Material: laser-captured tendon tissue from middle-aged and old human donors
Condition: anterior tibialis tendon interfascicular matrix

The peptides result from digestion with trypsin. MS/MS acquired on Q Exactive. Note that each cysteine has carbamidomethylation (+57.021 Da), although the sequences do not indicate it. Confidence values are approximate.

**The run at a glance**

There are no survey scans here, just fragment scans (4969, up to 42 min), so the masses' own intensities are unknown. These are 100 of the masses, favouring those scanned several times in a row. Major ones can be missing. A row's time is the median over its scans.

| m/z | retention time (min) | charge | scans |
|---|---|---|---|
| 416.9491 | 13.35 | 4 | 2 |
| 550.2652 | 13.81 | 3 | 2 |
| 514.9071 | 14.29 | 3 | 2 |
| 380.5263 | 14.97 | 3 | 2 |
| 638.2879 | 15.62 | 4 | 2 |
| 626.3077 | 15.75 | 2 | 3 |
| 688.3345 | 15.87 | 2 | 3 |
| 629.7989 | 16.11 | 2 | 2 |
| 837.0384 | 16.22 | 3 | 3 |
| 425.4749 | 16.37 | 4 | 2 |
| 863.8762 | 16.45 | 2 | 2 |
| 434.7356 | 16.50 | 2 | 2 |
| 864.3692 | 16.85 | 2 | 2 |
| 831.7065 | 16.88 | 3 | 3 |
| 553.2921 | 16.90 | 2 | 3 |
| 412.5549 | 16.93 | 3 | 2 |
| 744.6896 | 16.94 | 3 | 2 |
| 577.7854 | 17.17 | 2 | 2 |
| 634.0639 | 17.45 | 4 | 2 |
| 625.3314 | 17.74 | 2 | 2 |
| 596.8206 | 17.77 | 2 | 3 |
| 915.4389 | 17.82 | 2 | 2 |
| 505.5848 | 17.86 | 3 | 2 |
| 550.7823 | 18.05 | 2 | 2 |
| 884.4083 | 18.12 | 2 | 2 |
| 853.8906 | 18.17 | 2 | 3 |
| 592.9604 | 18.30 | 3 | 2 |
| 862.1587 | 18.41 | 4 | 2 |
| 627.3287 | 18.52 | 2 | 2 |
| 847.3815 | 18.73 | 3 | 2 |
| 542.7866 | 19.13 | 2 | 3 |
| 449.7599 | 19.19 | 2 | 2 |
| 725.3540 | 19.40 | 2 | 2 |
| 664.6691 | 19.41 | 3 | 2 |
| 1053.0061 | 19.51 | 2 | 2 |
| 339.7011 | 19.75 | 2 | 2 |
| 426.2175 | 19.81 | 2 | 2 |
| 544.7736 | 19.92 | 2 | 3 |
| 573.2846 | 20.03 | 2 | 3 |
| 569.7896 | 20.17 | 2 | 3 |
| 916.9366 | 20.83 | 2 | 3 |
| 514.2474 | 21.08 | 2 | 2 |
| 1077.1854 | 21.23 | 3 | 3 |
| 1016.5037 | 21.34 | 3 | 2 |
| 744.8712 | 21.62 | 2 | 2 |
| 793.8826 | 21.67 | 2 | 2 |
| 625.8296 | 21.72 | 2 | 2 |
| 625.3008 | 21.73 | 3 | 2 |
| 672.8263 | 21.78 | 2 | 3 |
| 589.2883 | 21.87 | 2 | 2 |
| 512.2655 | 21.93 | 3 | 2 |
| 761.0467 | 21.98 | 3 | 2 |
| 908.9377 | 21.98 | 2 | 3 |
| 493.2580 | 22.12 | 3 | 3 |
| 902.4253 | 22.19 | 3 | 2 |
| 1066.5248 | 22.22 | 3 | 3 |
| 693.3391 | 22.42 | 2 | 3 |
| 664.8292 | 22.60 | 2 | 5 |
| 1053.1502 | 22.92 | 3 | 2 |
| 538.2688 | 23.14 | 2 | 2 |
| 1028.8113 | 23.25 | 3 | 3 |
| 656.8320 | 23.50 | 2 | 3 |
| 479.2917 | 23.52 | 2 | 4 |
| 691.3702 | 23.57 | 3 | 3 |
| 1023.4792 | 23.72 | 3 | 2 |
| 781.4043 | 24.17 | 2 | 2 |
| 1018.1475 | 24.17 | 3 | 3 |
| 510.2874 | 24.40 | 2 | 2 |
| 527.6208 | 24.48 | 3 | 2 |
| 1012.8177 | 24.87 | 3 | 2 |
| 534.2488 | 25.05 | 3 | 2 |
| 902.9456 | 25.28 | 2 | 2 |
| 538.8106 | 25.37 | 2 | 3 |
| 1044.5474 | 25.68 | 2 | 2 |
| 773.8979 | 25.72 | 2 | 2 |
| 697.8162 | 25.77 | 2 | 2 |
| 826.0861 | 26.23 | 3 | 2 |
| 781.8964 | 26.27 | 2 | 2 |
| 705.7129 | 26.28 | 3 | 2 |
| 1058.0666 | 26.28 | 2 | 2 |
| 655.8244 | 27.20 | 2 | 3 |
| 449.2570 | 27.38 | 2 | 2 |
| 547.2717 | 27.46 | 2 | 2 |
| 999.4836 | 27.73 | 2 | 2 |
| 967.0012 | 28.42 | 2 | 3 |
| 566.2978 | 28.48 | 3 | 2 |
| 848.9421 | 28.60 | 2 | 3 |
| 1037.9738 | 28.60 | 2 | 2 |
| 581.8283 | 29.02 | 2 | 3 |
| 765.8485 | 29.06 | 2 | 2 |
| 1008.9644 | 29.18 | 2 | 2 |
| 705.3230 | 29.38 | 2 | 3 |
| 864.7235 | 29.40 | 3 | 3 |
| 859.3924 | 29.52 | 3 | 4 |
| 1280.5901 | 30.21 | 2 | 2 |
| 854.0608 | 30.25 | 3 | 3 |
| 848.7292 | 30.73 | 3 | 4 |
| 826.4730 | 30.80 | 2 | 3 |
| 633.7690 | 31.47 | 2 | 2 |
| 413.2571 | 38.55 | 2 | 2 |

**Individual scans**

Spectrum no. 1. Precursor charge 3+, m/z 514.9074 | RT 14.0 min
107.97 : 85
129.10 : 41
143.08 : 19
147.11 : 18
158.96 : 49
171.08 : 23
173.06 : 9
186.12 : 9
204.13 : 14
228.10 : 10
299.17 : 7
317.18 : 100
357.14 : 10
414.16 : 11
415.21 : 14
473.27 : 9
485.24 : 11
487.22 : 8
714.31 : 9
Rank 1: GDKGEP(ox)GGP(ox)GADGVP(ox)GK
ID confidence: about even
Protein: Collagen alpha-1(III) chain (COL3A1, P02461), if the peptide is right
Peak labels:
* 317.18 = y3
* 129.10 = y1-H2O
* 171.08 = b4-NH3²⁺
* 147.11 = y1
* 415.21 = y9²⁺
* 204.13 = y2
* 414.16 = internal P(ox)GADG
* 228.10 = internal P(ox)GG
* 357.14 = internal GEP(ox)G
* 173.06 = b2
* 714.31 = b8
* 473.27 = y5
* 186.12 = y2-H2O
* 487.22 = b5
* 299.17 = y3-H2O

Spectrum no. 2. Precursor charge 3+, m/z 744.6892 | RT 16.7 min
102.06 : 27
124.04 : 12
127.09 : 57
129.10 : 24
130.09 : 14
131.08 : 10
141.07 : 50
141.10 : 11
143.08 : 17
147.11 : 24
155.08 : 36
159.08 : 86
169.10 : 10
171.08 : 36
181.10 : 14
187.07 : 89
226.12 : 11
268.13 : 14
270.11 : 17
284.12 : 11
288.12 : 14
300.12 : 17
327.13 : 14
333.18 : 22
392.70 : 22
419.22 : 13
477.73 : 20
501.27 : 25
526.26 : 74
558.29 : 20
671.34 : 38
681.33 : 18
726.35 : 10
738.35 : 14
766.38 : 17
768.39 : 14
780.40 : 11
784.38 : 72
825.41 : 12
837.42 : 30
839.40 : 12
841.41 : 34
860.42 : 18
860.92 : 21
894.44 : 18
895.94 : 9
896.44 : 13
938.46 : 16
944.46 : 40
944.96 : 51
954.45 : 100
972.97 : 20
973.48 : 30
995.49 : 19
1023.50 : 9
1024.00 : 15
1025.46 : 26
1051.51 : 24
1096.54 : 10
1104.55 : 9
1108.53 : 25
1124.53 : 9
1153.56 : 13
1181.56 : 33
Rank 1: GETGPAGRP(ox)GEVGPP(ox)GP(ox)P(ox)GPAGEK
ID confidence: highly likely
Protein: Collagen alpha-1(I) chain (COL1A1, P02452)
Peak labels:
* 954.45 = y10
* 187.07 = b2
* 159.08 = a2
* 526.26 = y11²⁺
* 784.38 = y8
* 127.09 = internal GP-CO
* 944.96 = y20²⁺ 13C
* 944.46 = y20²⁺
* 671.34 = y7
* 155.08 = internal GP
* 171.08 = internal P(ox)G
* 841.41 = y9
* 1181.56 = b13
* 973.48 = y21²⁺ 13C
* 102.06 = E immonium
* 1025.46 = b11
* 1108.53 = y12
* 501.27 = y5
* 1051.51 = y11
* 129.10 = y1-H2O
* 147.11 = y1
* 333.18 = y3
* 392.70 = y8²⁺
* 860.92 = y18²⁺ 13C
* 477.73 = y10²⁺
* 558.29 = y6
* 972.97 = y21²⁺
* 860.42 = y18²⁺
* 143.08 = internal P(ox)G-CO
* 300.12 = internal P(ox)GE
* 270.11 = b3-H2O
* 766.38 = y8-H2O
* 1024.00 = y22²⁺ 13C
* 268.13 = internal GPP(ox)
* 130.09 = y1-NH3
* 288.12 = b3
* 327.13 = b4-H2O
* 1153.56 = a13
* 896.44 = y19²⁺ 13C
* 839.40 = b9
* 141.10 = internal PA-CO
* 226.12 = internal GPA
* 284.12 = internal P(ox)GP(ox)
* 1096.54 = a12
* 726.35 = b8
* 169.10 = internal PA
* 1124.53 = b12
* 895.94 = y19²⁺
* 1023.50 = y22²⁺

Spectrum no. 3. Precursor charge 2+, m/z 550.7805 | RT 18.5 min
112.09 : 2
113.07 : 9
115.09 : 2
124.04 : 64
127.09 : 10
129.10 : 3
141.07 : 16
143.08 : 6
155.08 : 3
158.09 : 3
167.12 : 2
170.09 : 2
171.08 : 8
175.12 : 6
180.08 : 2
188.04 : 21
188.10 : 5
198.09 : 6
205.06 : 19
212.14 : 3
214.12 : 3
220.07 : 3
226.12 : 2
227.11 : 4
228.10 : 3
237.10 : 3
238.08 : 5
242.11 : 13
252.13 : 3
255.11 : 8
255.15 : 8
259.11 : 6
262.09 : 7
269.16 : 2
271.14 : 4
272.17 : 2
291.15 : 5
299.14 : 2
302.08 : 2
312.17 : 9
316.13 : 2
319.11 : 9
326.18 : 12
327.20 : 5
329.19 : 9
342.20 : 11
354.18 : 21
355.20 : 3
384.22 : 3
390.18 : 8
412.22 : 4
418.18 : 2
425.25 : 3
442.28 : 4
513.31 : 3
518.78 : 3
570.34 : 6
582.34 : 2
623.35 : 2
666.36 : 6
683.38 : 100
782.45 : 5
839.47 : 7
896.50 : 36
Rank 1: GM(ox)GGVP(ox)GALGPR
ID confidence: highly likely
Protein: Collagen alpha-1(VIII) chain (COL8A1, P27658)
Peak labels:
* 683.38 = y7
* 896.50 = y10
* 354.18 = b5-CH4SO
* 205.06 = b2
* 141.07 = b2-CH4SO
* 242.11 = internal P(ox)GA
* 342.20 = y7²⁺
* 127.09 = internal GP-CO
* 312.17 = y3-NH3
* 329.19 = y3
* 319.11 = b4
* 255.11 = b4-CH4SO
* 390.18 = a5
* 171.08 = internal P(ox)G
* 255.15 = y2-NH3
* 262.09 = b3
* 839.47 = y9
* 570.34 = y6
* 175.12 = y1
* 143.08 = internal P(ox)G-CO
* 198.09 = b3-CH4SO
* 666.36 = y7-NH3
* 782.45 = y8
* 412.22 = internal P(ox)GALG
* 442.28 = y4
* 155.08 = internal GP
* 355.20 = internal P(ox)GAL
* 513.31 = y5
* 158.09 = y1-NH3
* 425.25 = y4-NH3
* 518.78 = p-CH4SO²⁺
* 214.12 = internal GGV
* 112.09 = R-NH3 immonium
* 418.18 = b5
* 272.17 = y2

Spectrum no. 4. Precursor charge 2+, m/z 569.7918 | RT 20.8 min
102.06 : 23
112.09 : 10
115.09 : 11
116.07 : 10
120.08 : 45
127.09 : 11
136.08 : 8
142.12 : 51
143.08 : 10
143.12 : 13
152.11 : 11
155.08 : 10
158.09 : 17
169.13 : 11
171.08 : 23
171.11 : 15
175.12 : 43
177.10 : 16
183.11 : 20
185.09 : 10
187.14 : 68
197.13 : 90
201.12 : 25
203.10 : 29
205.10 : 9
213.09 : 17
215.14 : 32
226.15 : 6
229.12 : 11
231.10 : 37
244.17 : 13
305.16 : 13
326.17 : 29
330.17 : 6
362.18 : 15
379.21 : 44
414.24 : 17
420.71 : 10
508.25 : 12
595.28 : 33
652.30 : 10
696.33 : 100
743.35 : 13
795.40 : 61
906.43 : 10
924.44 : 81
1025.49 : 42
Rank 1: ITEVTSEGFR
ID confidence: almost certain
Protein: Collagen alpha-1(XII) chain (COL12A1, Q99715)
Peak labels:
* 696.33 = y6
* 197.13 = b2-H2O
* 924.44 = y8
* 187.14 = a2
* 795.40 = y7
* 120.08 = F immonium
* 379.21 = y3
* 175.12 = y1
* 1025.49 = y9
* 231.10 = internal TE
* 595.28 = y5
* 215.14 = b2
* 203.10 = internal TE-CO
* 326.17 = b3-H2O
* 201.12 = internal VT
* 102.06 = E immonium
* 183.11 = internal VT-H2O
* 213.09 = internal TE-H2O
* 158.09 = y1-NH3
* 177.10 = internal GF-CO
* 362.18 = y3-NH3
* 305.16 = y2-NH3
* 508.25 = y4
* 229.12 = internal EV
* 906.43 = y8-H2O
* 112.09 = R-NH3 immonium
* 205.10 = internal GF
* 330.17 = internal TEV

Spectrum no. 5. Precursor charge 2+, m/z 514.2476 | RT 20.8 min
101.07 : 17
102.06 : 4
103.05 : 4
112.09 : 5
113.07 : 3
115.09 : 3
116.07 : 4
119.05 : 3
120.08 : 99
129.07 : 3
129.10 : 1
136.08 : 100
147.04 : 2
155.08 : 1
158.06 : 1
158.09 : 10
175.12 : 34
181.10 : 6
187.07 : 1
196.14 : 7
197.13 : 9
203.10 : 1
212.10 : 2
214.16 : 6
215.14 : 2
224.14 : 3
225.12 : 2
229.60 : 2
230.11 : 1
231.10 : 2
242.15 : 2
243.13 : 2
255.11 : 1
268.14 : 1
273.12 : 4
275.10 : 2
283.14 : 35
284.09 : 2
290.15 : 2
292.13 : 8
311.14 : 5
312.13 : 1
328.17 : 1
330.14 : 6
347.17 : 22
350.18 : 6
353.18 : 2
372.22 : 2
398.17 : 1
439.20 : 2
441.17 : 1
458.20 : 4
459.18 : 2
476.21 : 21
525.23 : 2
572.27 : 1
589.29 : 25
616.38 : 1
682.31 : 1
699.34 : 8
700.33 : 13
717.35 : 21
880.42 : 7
Rank 1: FYQIEGDR
ID confidence: almost certain
Protein: Cartilage intermediate layer protein 1 (CILP, O75339)
Peak labels:
* 136.08 = Y immonium
* 120.08 = F immonium
* 283.14 = a2
* 175.12 = y1
* 589.29 = y5
* 347.17 = y3
* 717.35 = y6
* 476.21 = y4
* 101.07 = Q immonium
* 700.33 = y6-NH3
* 158.09 = y1-NH3
* 699.34 = y6-H2O
* 292.13 = internal YQ
* 880.42 = y7
* 214.16 = internal QI-CO
* 330.14 = y3-NH3
* 350.18 = y6-H2O²⁺
* 112.09 = R-NH3 immonium
* 311.14 = b2
* 273.12 = y2-NH3
* 458.20 = y4-H2O
* 102.06 = E immonium
* 459.18 = y4-NH3
* 439.20 = b3
* 225.12 = internal IE-H2O
* 215.14 = internal IE-CO
* 243.13 = internal IE
* 242.15 = internal QI
* 290.15 = y2
* 229.60 = y4-H2O²⁺
* 572.27 = y5-NH3
* 187.07 = internal EG

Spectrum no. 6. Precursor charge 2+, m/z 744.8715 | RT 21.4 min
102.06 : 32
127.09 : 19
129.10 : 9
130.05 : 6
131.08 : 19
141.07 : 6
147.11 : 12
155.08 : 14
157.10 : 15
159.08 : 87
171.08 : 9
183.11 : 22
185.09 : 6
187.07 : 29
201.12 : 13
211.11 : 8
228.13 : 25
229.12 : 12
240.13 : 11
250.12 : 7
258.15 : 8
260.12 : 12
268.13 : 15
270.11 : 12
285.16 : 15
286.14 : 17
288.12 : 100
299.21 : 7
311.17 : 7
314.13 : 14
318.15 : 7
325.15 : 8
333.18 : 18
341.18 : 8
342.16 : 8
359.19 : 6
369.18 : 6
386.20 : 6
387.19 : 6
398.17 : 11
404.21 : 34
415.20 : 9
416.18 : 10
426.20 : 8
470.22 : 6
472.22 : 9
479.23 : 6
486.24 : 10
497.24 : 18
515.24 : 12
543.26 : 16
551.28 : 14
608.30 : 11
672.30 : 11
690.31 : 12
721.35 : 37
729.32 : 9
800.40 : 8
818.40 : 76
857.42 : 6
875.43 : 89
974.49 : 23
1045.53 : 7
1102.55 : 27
Rank 1: TGEVGAVGPP(ox)GFAGEK
ID confidence: highly likely
Protein: Collagen alpha-2(I) chain (COL1A2, P08123)
Peak labels:
* 288.12 = b3
* 875.43 = y9
* 159.08 = b2
* 818.40 = y8
* 721.35 = y7
* 404.21 = y4
* 102.06 = E immonium
* 187.07 = internal GE
* 1102.55 = y12
* 228.13 = internal VGA
* 974.49 = y10
* 183.11 = internal PP(ox)-CO
* 131.08 = a2
* 127.09 = internal GP-CO
* 497.24 = b6-H2O
* 333.18 = y3
* 286.14 = internal GEV
* 543.26 = internal PP(ox)GFAG
* 285.16 = internal GAVG
* 268.13 = internal GPP(ox)
* 157.10 = internal VG
* 155.08 = internal GP
* 551.28 = y5
* 201.12 = internal EV-CO
* 515.24 = b6
* 260.12 = a3
* 229.12 = internal EV
* 270.11 = b3-H2O
* 147.11 = y1
* 608.30 = y6
* 486.24 = internal PP(ox)GFA
* 415.20 = internal PP(ox)GF
* 129.10 = y1-H2O
* 171.08 = internal P(ox)G
* 258.15 = y2-H2O
* 325.15 = internal GPP(ox)G
* 211.11 = internal PP(ox)
* 426.20 = b5-H2O
* 800.40 = y8-H2O
* 318.15 = internal P(ox)GF
* 1045.53 = y11
* 359.19 = a4
* 141.07 = b2-H2O
* 857.42 = y9-H2O
* 369.18 = b4-H2O
* 386.20 = y4-H2O
* 387.19 = b4

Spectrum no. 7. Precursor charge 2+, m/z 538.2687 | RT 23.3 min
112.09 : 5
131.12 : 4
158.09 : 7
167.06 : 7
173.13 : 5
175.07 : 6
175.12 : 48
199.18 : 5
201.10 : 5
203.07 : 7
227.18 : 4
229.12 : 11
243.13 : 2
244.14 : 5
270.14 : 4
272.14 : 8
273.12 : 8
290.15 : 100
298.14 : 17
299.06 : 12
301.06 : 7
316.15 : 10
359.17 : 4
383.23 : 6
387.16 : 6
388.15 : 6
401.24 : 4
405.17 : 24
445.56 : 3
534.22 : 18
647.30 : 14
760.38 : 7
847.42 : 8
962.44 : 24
Rank 1: IDSLLEN(deam)DR
ID confidence: almost certain
Protein: Clusterin (CLU, P10909)
Peak labels:
* 290.15 = y2
* 175.12 = y1
* 962.44 = y8
* 405.17 = y3
* 534.22 = y4
* 298.14 = b3-H2O
* 647.30 = y5
* 229.12 = b2
* 316.15 = b3
* 847.42 = y7
* 272.14 = y2-H2O
* 273.12 = y2-NH3
* 158.09 = y1-NH3
* 203.07 = internal DS
* 760.38 = y6
* 387.16 = y3-H2O
* 388.15 = y3-NH3
* 175.07 = internal DS-CO
* 199.18 = internal LL-CO
* 112.09 = R-NH3 immonium
* 227.18 = internal LL
* 243.13 = internal LE

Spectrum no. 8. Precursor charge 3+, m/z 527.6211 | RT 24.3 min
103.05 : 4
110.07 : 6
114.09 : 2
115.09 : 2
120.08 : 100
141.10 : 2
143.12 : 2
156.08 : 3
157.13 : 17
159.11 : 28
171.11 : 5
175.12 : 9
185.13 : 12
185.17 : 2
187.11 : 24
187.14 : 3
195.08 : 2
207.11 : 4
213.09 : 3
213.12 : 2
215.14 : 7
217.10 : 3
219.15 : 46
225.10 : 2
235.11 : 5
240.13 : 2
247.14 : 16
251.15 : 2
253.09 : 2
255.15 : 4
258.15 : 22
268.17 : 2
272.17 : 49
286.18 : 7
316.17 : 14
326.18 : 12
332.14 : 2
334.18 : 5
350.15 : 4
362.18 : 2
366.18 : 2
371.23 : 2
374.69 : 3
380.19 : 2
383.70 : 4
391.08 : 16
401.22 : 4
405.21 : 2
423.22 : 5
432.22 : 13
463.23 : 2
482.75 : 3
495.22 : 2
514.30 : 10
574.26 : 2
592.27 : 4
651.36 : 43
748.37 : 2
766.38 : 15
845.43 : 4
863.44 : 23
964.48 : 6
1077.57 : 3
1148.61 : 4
Rank 1: VFSVAITPDHLEPR
ID confidence: almost certain
Protein: Collagen alpha-1(VI) chain (COL6A1, P12109)
Peak labels:
* 120.08 = F immonium
* 272.17 = y2
* 219.15 = a2
* 651.36 = y5
* 159.11 = internal SV-CO
* 187.11 = internal SV
* 863.44 = y7
* 258.15 = internal SVA
* 157.13 = internal AI-CO
* 247.14 = b2
* 766.38 = y6
* 316.17 = b3-H2O
* 432.22 = y7²⁺
* 185.13 = internal AI
* 326.18 = y5²⁺
* 514.30 = y4
* 175.12 = y1
* 286.18 = internal AIT
* 215.14 = internal IT
* 964.48 = y8
* 110.07 = H immonium
* 235.11 = internal FS
* 171.11 = internal VA
* 423.22 = y7-H2O²⁺
* 334.18 = b3
* 592.27 = internal PDHLE
* 401.22 = y3
* 255.15 = y2-NH3
* 383.70 = y6²⁺
* 350.15 = internal PDH
* 207.11 = internal FS-CO
* 845.43 = y7-H2O
* 1148.61 = y10
* 187.14 = internal IT-CO
* 374.69 = y6-H2O²⁺
* 217.10 = internal FS-H2O
* 482.75 = y8²⁺
* 213.09 = internal PD
* 1077.57 = y9
* 143.12 = internal VA-CO
* 405.21 = internal FSVA
* 380.19 = internal HLE
* 251.15 = internal HL
* 253.09 = internal DH
* 240.13 = internal SVA-H2O
* 495.22 = internal DHLE
* 463.23 = internal PDHL
* 362.18 = internal HLE-H2O
* 268.17 = internal AIT-H2O
* 366.18 = internal DHL
* 371.23 = internal SVAI
* 748.37 = y6-H2O
* 225.10 = internal DH-CO

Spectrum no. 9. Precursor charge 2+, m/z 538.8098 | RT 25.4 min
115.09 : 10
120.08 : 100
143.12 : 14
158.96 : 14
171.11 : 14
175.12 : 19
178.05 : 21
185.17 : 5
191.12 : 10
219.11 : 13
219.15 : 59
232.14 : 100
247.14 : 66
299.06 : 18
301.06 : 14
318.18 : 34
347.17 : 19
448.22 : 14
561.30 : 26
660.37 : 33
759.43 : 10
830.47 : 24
Rank 1: VFAVVITDGR
ID confidence: almost certain
Protein: Collagen alpha-2(VI) chain (COL6A2, P12110)
Peak labels:
* 232.14 = y2
* 120.08 = F immonium
* 247.14 = b2
* 219.15 = a2
* 318.18 = b3
* 660.37 = y6
* 561.30 = y5
* 830.47 = y8
* 175.12 = y1
* 347.17 = y3
* 448.22 = y4
* 171.11 = internal AV
* 143.12 = internal AV-CO
* 219.11 = internal FA
* 759.43 = y7
* 191.12 = internal FA-CO

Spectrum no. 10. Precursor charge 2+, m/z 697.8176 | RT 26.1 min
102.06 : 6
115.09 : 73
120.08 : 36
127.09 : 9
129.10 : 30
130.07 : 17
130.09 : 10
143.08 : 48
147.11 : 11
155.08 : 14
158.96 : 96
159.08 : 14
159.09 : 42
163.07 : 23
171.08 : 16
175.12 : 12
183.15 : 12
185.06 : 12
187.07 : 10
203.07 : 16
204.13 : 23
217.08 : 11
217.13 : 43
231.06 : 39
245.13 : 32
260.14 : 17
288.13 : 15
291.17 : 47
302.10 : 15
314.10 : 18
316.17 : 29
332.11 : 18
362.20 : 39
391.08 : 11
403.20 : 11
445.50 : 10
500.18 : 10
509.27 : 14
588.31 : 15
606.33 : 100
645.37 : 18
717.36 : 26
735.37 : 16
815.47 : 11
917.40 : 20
Rank 1: AADDTWEPFASGK
ID confidence: almost certain
Protein: Transthyretin (TTR, P02766)
Peak labels:
* 606.33 = y6
* 115.09 = a2
* 143.08 = b2
* 291.17 = y3
* 217.13 = internal PF-CO
* 159.09 = W immonium
* 362.20 = y4
* 231.06 = internal DD
* 120.08 = F immonium
* 245.13 = internal PF
* 129.10 = y1-H2O
* 316.17 = internal PFA
* 717.36 = y7-H2O
* 204.13 = y2
* 332.11 = internal DDT
* 314.10 = internal DDT-H2O
* 260.14 = internal TW-CO
* 735.37 = y7
* 203.07 = internal DD-CO
* 588.31 = y6-H2O
* 302.10 = internal ADD
* 288.13 = internal TW
* 509.27 = y5
* 159.08 = internal AS
* 403.20 = internal PFAS
* 147.11 = y1
* 217.08 = internal DT
* 187.07 = internal AD
* 130.09 = y1-NH3
* 102.06 = E immonium

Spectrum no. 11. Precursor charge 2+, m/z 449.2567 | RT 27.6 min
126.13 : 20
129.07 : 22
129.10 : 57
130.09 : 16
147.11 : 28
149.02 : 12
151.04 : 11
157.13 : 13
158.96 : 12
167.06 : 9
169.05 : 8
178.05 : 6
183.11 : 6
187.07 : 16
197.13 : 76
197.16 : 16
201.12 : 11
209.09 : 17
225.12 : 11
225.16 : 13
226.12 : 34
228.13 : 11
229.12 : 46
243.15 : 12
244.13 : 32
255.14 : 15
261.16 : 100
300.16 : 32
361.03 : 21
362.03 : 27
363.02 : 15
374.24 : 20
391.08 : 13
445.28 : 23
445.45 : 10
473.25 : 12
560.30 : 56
Rank 1: (pyro)-QIIDAINK
ID confidence: almost certain
Protein: Collagen alpha-3(VI) chain (COL6A3, P12111)
Peak labels:
* 261.16 = y2
* 197.13 = a2
* 129.10 = y1-H2O
* 560.30 = y5
* 229.12 = internal ID
* 300.16 = internal IDA
* 244.13 = y2-NH3
* 147.11 = y1
* 445.28 = y4
* 374.24 = y3
* 187.07 = internal DA
* 130.09 = y1-NH3
* 243.15 = y2-H2O
* 228.13 = internal IN
* 201.12 = internal ID-CO
* 225.12 = b2

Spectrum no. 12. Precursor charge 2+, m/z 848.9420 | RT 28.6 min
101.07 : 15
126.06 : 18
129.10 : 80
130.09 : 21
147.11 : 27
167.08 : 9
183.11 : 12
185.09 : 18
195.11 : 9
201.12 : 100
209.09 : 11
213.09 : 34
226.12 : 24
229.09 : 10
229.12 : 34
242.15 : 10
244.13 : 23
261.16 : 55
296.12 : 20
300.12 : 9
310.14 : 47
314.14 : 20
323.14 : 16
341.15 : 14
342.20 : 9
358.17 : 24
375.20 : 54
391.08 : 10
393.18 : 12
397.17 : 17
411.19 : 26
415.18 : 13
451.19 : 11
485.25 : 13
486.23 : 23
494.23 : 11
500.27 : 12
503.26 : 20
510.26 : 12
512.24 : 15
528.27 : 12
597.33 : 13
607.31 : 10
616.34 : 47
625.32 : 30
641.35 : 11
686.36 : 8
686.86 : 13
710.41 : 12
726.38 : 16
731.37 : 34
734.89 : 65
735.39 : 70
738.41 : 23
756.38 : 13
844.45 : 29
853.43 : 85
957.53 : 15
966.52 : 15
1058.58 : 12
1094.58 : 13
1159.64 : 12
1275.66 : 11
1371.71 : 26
Rank 1: DLPPDTTLLDLQNNK
ID confidence: almost certain
Protein: Decorin (DCN, P07585)
Peak labels:
* 201.12 = a2
* 853.43 = b8
* 129.10 = y1-H2O
* 735.39 = y13²⁺ 13C
* 734.89 = y13²⁺
* 261.16 = y2
* 375.20 = y3
* 310.14 = internal PPD
* 616.34 = y5
* 229.12 = b2
* 213.09 = internal PD
* 731.37 = y6
* 625.32 = internal PPDTTL
* 844.45 = y7
* 147.11 = y1
* 411.19 = internal PPDT
* 1371.71 = y12
* 358.17 = y3-NH3
* 486.23 = y4-NH3
* 244.13 = y2-NH3
* 130.09 = y1-NH3
* 314.14 = internal PDT
* 296.12 = internal PDT-H2O
* 503.26 = y4
* 185.09 = internal PD-CO
* 726.38 = y13-NH3²⁺
* 957.53 = y8
* 512.24 = internal PPDTT
* 101.07 = Q immonium
* 966.52 = b9
* 686.86 = y12²⁺ 13C
* 415.18 = internal PDTT
* 485.25 = y4-H2O
* 528.27 = internal PDTTL
* 1159.64 = y10
* 1058.58 = y9
* 641.35 = internal PDTTLL
* 242.15 = internal LQ
* 229.09 = internal NN
* 342.20 = internal LLD
* 195.11 = internal PP
* 686.36 = y12²⁺

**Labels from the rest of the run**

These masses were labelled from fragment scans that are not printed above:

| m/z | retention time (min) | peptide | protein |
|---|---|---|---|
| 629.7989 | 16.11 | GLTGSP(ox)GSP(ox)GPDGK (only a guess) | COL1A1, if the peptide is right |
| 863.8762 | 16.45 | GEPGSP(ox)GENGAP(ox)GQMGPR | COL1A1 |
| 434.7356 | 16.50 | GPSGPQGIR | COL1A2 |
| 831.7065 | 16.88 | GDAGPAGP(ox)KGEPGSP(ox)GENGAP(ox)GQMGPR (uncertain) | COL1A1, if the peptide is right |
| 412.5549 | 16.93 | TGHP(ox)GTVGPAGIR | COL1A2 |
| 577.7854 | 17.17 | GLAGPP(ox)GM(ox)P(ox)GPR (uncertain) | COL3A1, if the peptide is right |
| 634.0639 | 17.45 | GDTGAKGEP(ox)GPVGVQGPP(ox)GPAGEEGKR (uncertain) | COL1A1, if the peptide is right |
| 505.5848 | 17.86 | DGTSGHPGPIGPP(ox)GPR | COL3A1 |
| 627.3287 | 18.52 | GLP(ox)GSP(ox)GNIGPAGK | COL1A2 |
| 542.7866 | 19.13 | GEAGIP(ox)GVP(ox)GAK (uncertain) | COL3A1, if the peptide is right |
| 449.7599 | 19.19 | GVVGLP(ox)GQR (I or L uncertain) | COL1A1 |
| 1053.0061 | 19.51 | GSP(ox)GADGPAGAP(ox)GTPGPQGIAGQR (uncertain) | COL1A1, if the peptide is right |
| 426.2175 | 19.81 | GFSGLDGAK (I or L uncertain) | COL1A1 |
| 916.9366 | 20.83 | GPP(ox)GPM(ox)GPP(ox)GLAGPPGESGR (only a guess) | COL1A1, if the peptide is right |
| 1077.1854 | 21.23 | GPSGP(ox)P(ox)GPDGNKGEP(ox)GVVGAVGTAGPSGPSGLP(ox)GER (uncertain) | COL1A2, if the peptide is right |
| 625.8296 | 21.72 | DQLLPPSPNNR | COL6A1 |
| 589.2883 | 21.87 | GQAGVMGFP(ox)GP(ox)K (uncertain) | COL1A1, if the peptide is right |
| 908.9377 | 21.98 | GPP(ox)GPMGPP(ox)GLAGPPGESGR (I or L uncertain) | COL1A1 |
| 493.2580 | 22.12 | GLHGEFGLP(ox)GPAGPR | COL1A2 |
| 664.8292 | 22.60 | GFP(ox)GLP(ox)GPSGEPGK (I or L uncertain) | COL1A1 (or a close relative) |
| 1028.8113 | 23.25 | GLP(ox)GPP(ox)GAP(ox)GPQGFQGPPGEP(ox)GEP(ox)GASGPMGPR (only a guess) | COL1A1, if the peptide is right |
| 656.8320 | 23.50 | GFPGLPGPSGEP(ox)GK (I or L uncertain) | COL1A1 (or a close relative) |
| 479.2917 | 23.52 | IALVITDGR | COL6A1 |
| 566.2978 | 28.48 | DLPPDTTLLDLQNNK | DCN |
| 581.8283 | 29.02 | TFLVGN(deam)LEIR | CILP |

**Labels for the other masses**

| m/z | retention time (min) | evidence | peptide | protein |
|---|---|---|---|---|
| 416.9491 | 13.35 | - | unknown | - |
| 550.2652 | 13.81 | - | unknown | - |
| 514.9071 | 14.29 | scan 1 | GDKGEP(ox)GGP(ox)GADGVP(ox)GK (only a guess) | COL3A1, if the peptide is right |
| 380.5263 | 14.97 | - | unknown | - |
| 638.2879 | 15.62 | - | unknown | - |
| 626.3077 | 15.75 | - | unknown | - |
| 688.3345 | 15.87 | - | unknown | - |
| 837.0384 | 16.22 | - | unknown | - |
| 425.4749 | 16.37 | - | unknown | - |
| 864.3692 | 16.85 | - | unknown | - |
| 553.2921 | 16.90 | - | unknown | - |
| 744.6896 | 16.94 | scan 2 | GETGPAGRP(ox)GEVGPP(ox)GP(ox)P(ox)GPAGEK | COL1A1 |
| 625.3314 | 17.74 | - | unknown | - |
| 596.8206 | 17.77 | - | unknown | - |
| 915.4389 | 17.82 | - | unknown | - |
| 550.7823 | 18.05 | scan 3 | GM(ox)GGVP(ox)GALGPR | COL8A1 |
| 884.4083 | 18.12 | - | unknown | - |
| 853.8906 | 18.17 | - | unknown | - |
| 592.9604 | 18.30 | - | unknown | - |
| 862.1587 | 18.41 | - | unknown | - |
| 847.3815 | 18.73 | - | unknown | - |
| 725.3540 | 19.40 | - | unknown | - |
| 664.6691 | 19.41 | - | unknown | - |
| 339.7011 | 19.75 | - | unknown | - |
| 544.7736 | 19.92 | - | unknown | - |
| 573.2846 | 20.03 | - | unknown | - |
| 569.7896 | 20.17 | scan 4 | ITEVTSEGFR | COL12A1 |
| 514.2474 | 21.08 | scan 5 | FYQIEGDR | CILP |
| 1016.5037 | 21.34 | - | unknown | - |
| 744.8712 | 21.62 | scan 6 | TGEVGAVGPP(ox)GFAGEK | COL1A2 |
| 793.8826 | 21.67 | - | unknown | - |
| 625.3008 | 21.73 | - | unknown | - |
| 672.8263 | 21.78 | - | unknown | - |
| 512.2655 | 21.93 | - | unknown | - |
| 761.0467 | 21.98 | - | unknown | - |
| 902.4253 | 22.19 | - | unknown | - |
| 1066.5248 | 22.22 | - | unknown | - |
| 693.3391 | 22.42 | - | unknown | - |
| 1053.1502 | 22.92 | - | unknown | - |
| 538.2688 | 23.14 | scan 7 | IDSLLEN(deam)DR | CLU |
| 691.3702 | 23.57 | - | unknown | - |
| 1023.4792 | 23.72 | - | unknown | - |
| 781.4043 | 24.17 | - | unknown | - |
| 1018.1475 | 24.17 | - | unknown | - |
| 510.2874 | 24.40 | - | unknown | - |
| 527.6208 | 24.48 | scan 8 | VFSVAITPDHLEPR | COL6A1 |
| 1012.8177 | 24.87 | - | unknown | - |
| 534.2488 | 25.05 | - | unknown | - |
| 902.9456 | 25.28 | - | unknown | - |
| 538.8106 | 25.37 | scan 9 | VFAVVITDGR | COL6A2 |
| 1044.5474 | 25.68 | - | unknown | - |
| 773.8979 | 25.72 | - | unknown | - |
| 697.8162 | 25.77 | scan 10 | AADDTWEPFASGK | TTR |
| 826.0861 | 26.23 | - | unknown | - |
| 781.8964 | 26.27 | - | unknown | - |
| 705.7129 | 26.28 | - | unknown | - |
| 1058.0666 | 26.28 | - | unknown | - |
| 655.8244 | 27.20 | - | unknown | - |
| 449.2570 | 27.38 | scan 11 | (pyro)-QIIDAINK | COL6A3 |
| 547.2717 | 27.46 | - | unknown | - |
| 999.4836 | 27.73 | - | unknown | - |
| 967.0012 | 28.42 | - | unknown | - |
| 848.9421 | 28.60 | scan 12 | DLPPDTTLLDLQNNK | DCN |
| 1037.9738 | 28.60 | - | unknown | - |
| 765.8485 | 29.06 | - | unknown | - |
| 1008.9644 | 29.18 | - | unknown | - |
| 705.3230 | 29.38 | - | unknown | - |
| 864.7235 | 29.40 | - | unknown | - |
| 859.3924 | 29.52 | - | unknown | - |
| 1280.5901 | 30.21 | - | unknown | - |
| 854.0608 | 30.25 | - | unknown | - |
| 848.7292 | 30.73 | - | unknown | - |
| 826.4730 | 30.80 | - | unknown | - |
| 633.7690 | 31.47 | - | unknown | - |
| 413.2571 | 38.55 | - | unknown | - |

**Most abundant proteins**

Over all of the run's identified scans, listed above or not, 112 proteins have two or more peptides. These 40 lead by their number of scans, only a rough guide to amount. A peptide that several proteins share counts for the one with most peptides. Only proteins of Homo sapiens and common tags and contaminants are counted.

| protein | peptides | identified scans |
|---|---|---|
| Collagen alpha-1(I) chain (COL1A1, P02452) | 50 | 128 |
| Collagen alpha-3(VI) chain (COL6A3, P12111) | 88 | 113 |
| Collagen alpha-1(III) chain (COL3A1, P02461) | 49 | 98 |
| Collagen alpha-2(I) chain (COL1A2, P08123) | 49 | 96 |
| Fibrillin-1 (FBN1, P35555) | 42 | 49 |
| Vimentin (VIM, P08670) | 29 | 40 |
| Collagen alpha-1(VI) chain (COL6A1, P12109) | 21 | 35 |
| Keratin, type I cytoskeletal 10 (KRT10, P13645), a common contaminant | 25 | 34 |
| Keratin, type II cytoskeletal 1 (KRT1, P04264), a common contaminant | 21 | 30 |
| Collagen alpha-2(VI) chain (COL6A2, P12110) | 21 | 29 |
| Cartilage oligomeric matrix protein (COMP, P49747) | 21 | 29 |
| Cartilage intermediate layer protein 1 (CILP, O75339) | 18 | 28 |
| Prelamin-A/C (LMNA, P02545) | 23 | 26 |
| Albumin (ALB, P02768) | 19 | 25 |
| Actin, cytoplasmic 1 (ACTB, P60709) | 16 | 25 |
| Decorin (DCN, P07585) | 13 | 22 |
| Keratin, type II cytoskeletal 2 epidermal (KRT2, P35908), a common contaminant | 19 | 21 |
| Basement membrane-specific heparan sulfate proteoglycan core protein (HSPG2, P98160) | 19 | 19 |
| Collagen alpha-1(XII) chain (COL12A1, Q99715) | 17 | 17 |
| Clusterin (CLU, P10909) | 12 | 17 |
| Keratin, type I cytoskeletal 9 (KRT9, P35527), a common contaminant | 10 | 16 |
| Filamin-A (FLNA, P21333) | 15 | 15 |
| Annexin A2 (ANXA2, P07355) | 13 | 15 |
| Prolargin (PRELP, P51888) | 9 | 12 |
| Hemoglobin subunit beta (HBB, P68871) | 8 | 12 |
| Fibronectin (FN1, P02751) | 11 | 11 |
| Proteoglycan 4 (PRG4, Q92954) | 10 | 11 |
| Collagen alpha-2(IV) chain (COL4A2, P08572) | 10 | 10 |
| Collagen alpha-2(V) chain (COL5A2, P05997) | 9 | 9 |
| Stromelysin-1 (MMP3, P08254) | 8 | 9 |
| Vitronectin (VTN, P04004) | 8 | 9 |
| Lumican (LUM, P51884) | 6 | 9 |
| Myosin-9 (MYH9, P35579) | 8 | 8 |
| Fibulin-1 (FBLN1, P23142) | 7 | 8 |
| Laminin subunit alpha-5 (LAMA5, O15230) | 7 | 8 |
| Biglycan (BGN, P21810) | 7 | 8 |
| Serum amyloid P-component (APCS, P02743) | 6 | 8 |
| Neuroblast differentiation-associated protein AHNAK (AHNAK, Q09666) | 7 | 7 |
| Tenascin-X (TNXB, P22105) | 7 | 7 |
| Tropomyosin alpha-4 chain (TPM4, P67936) | 7 | 7 |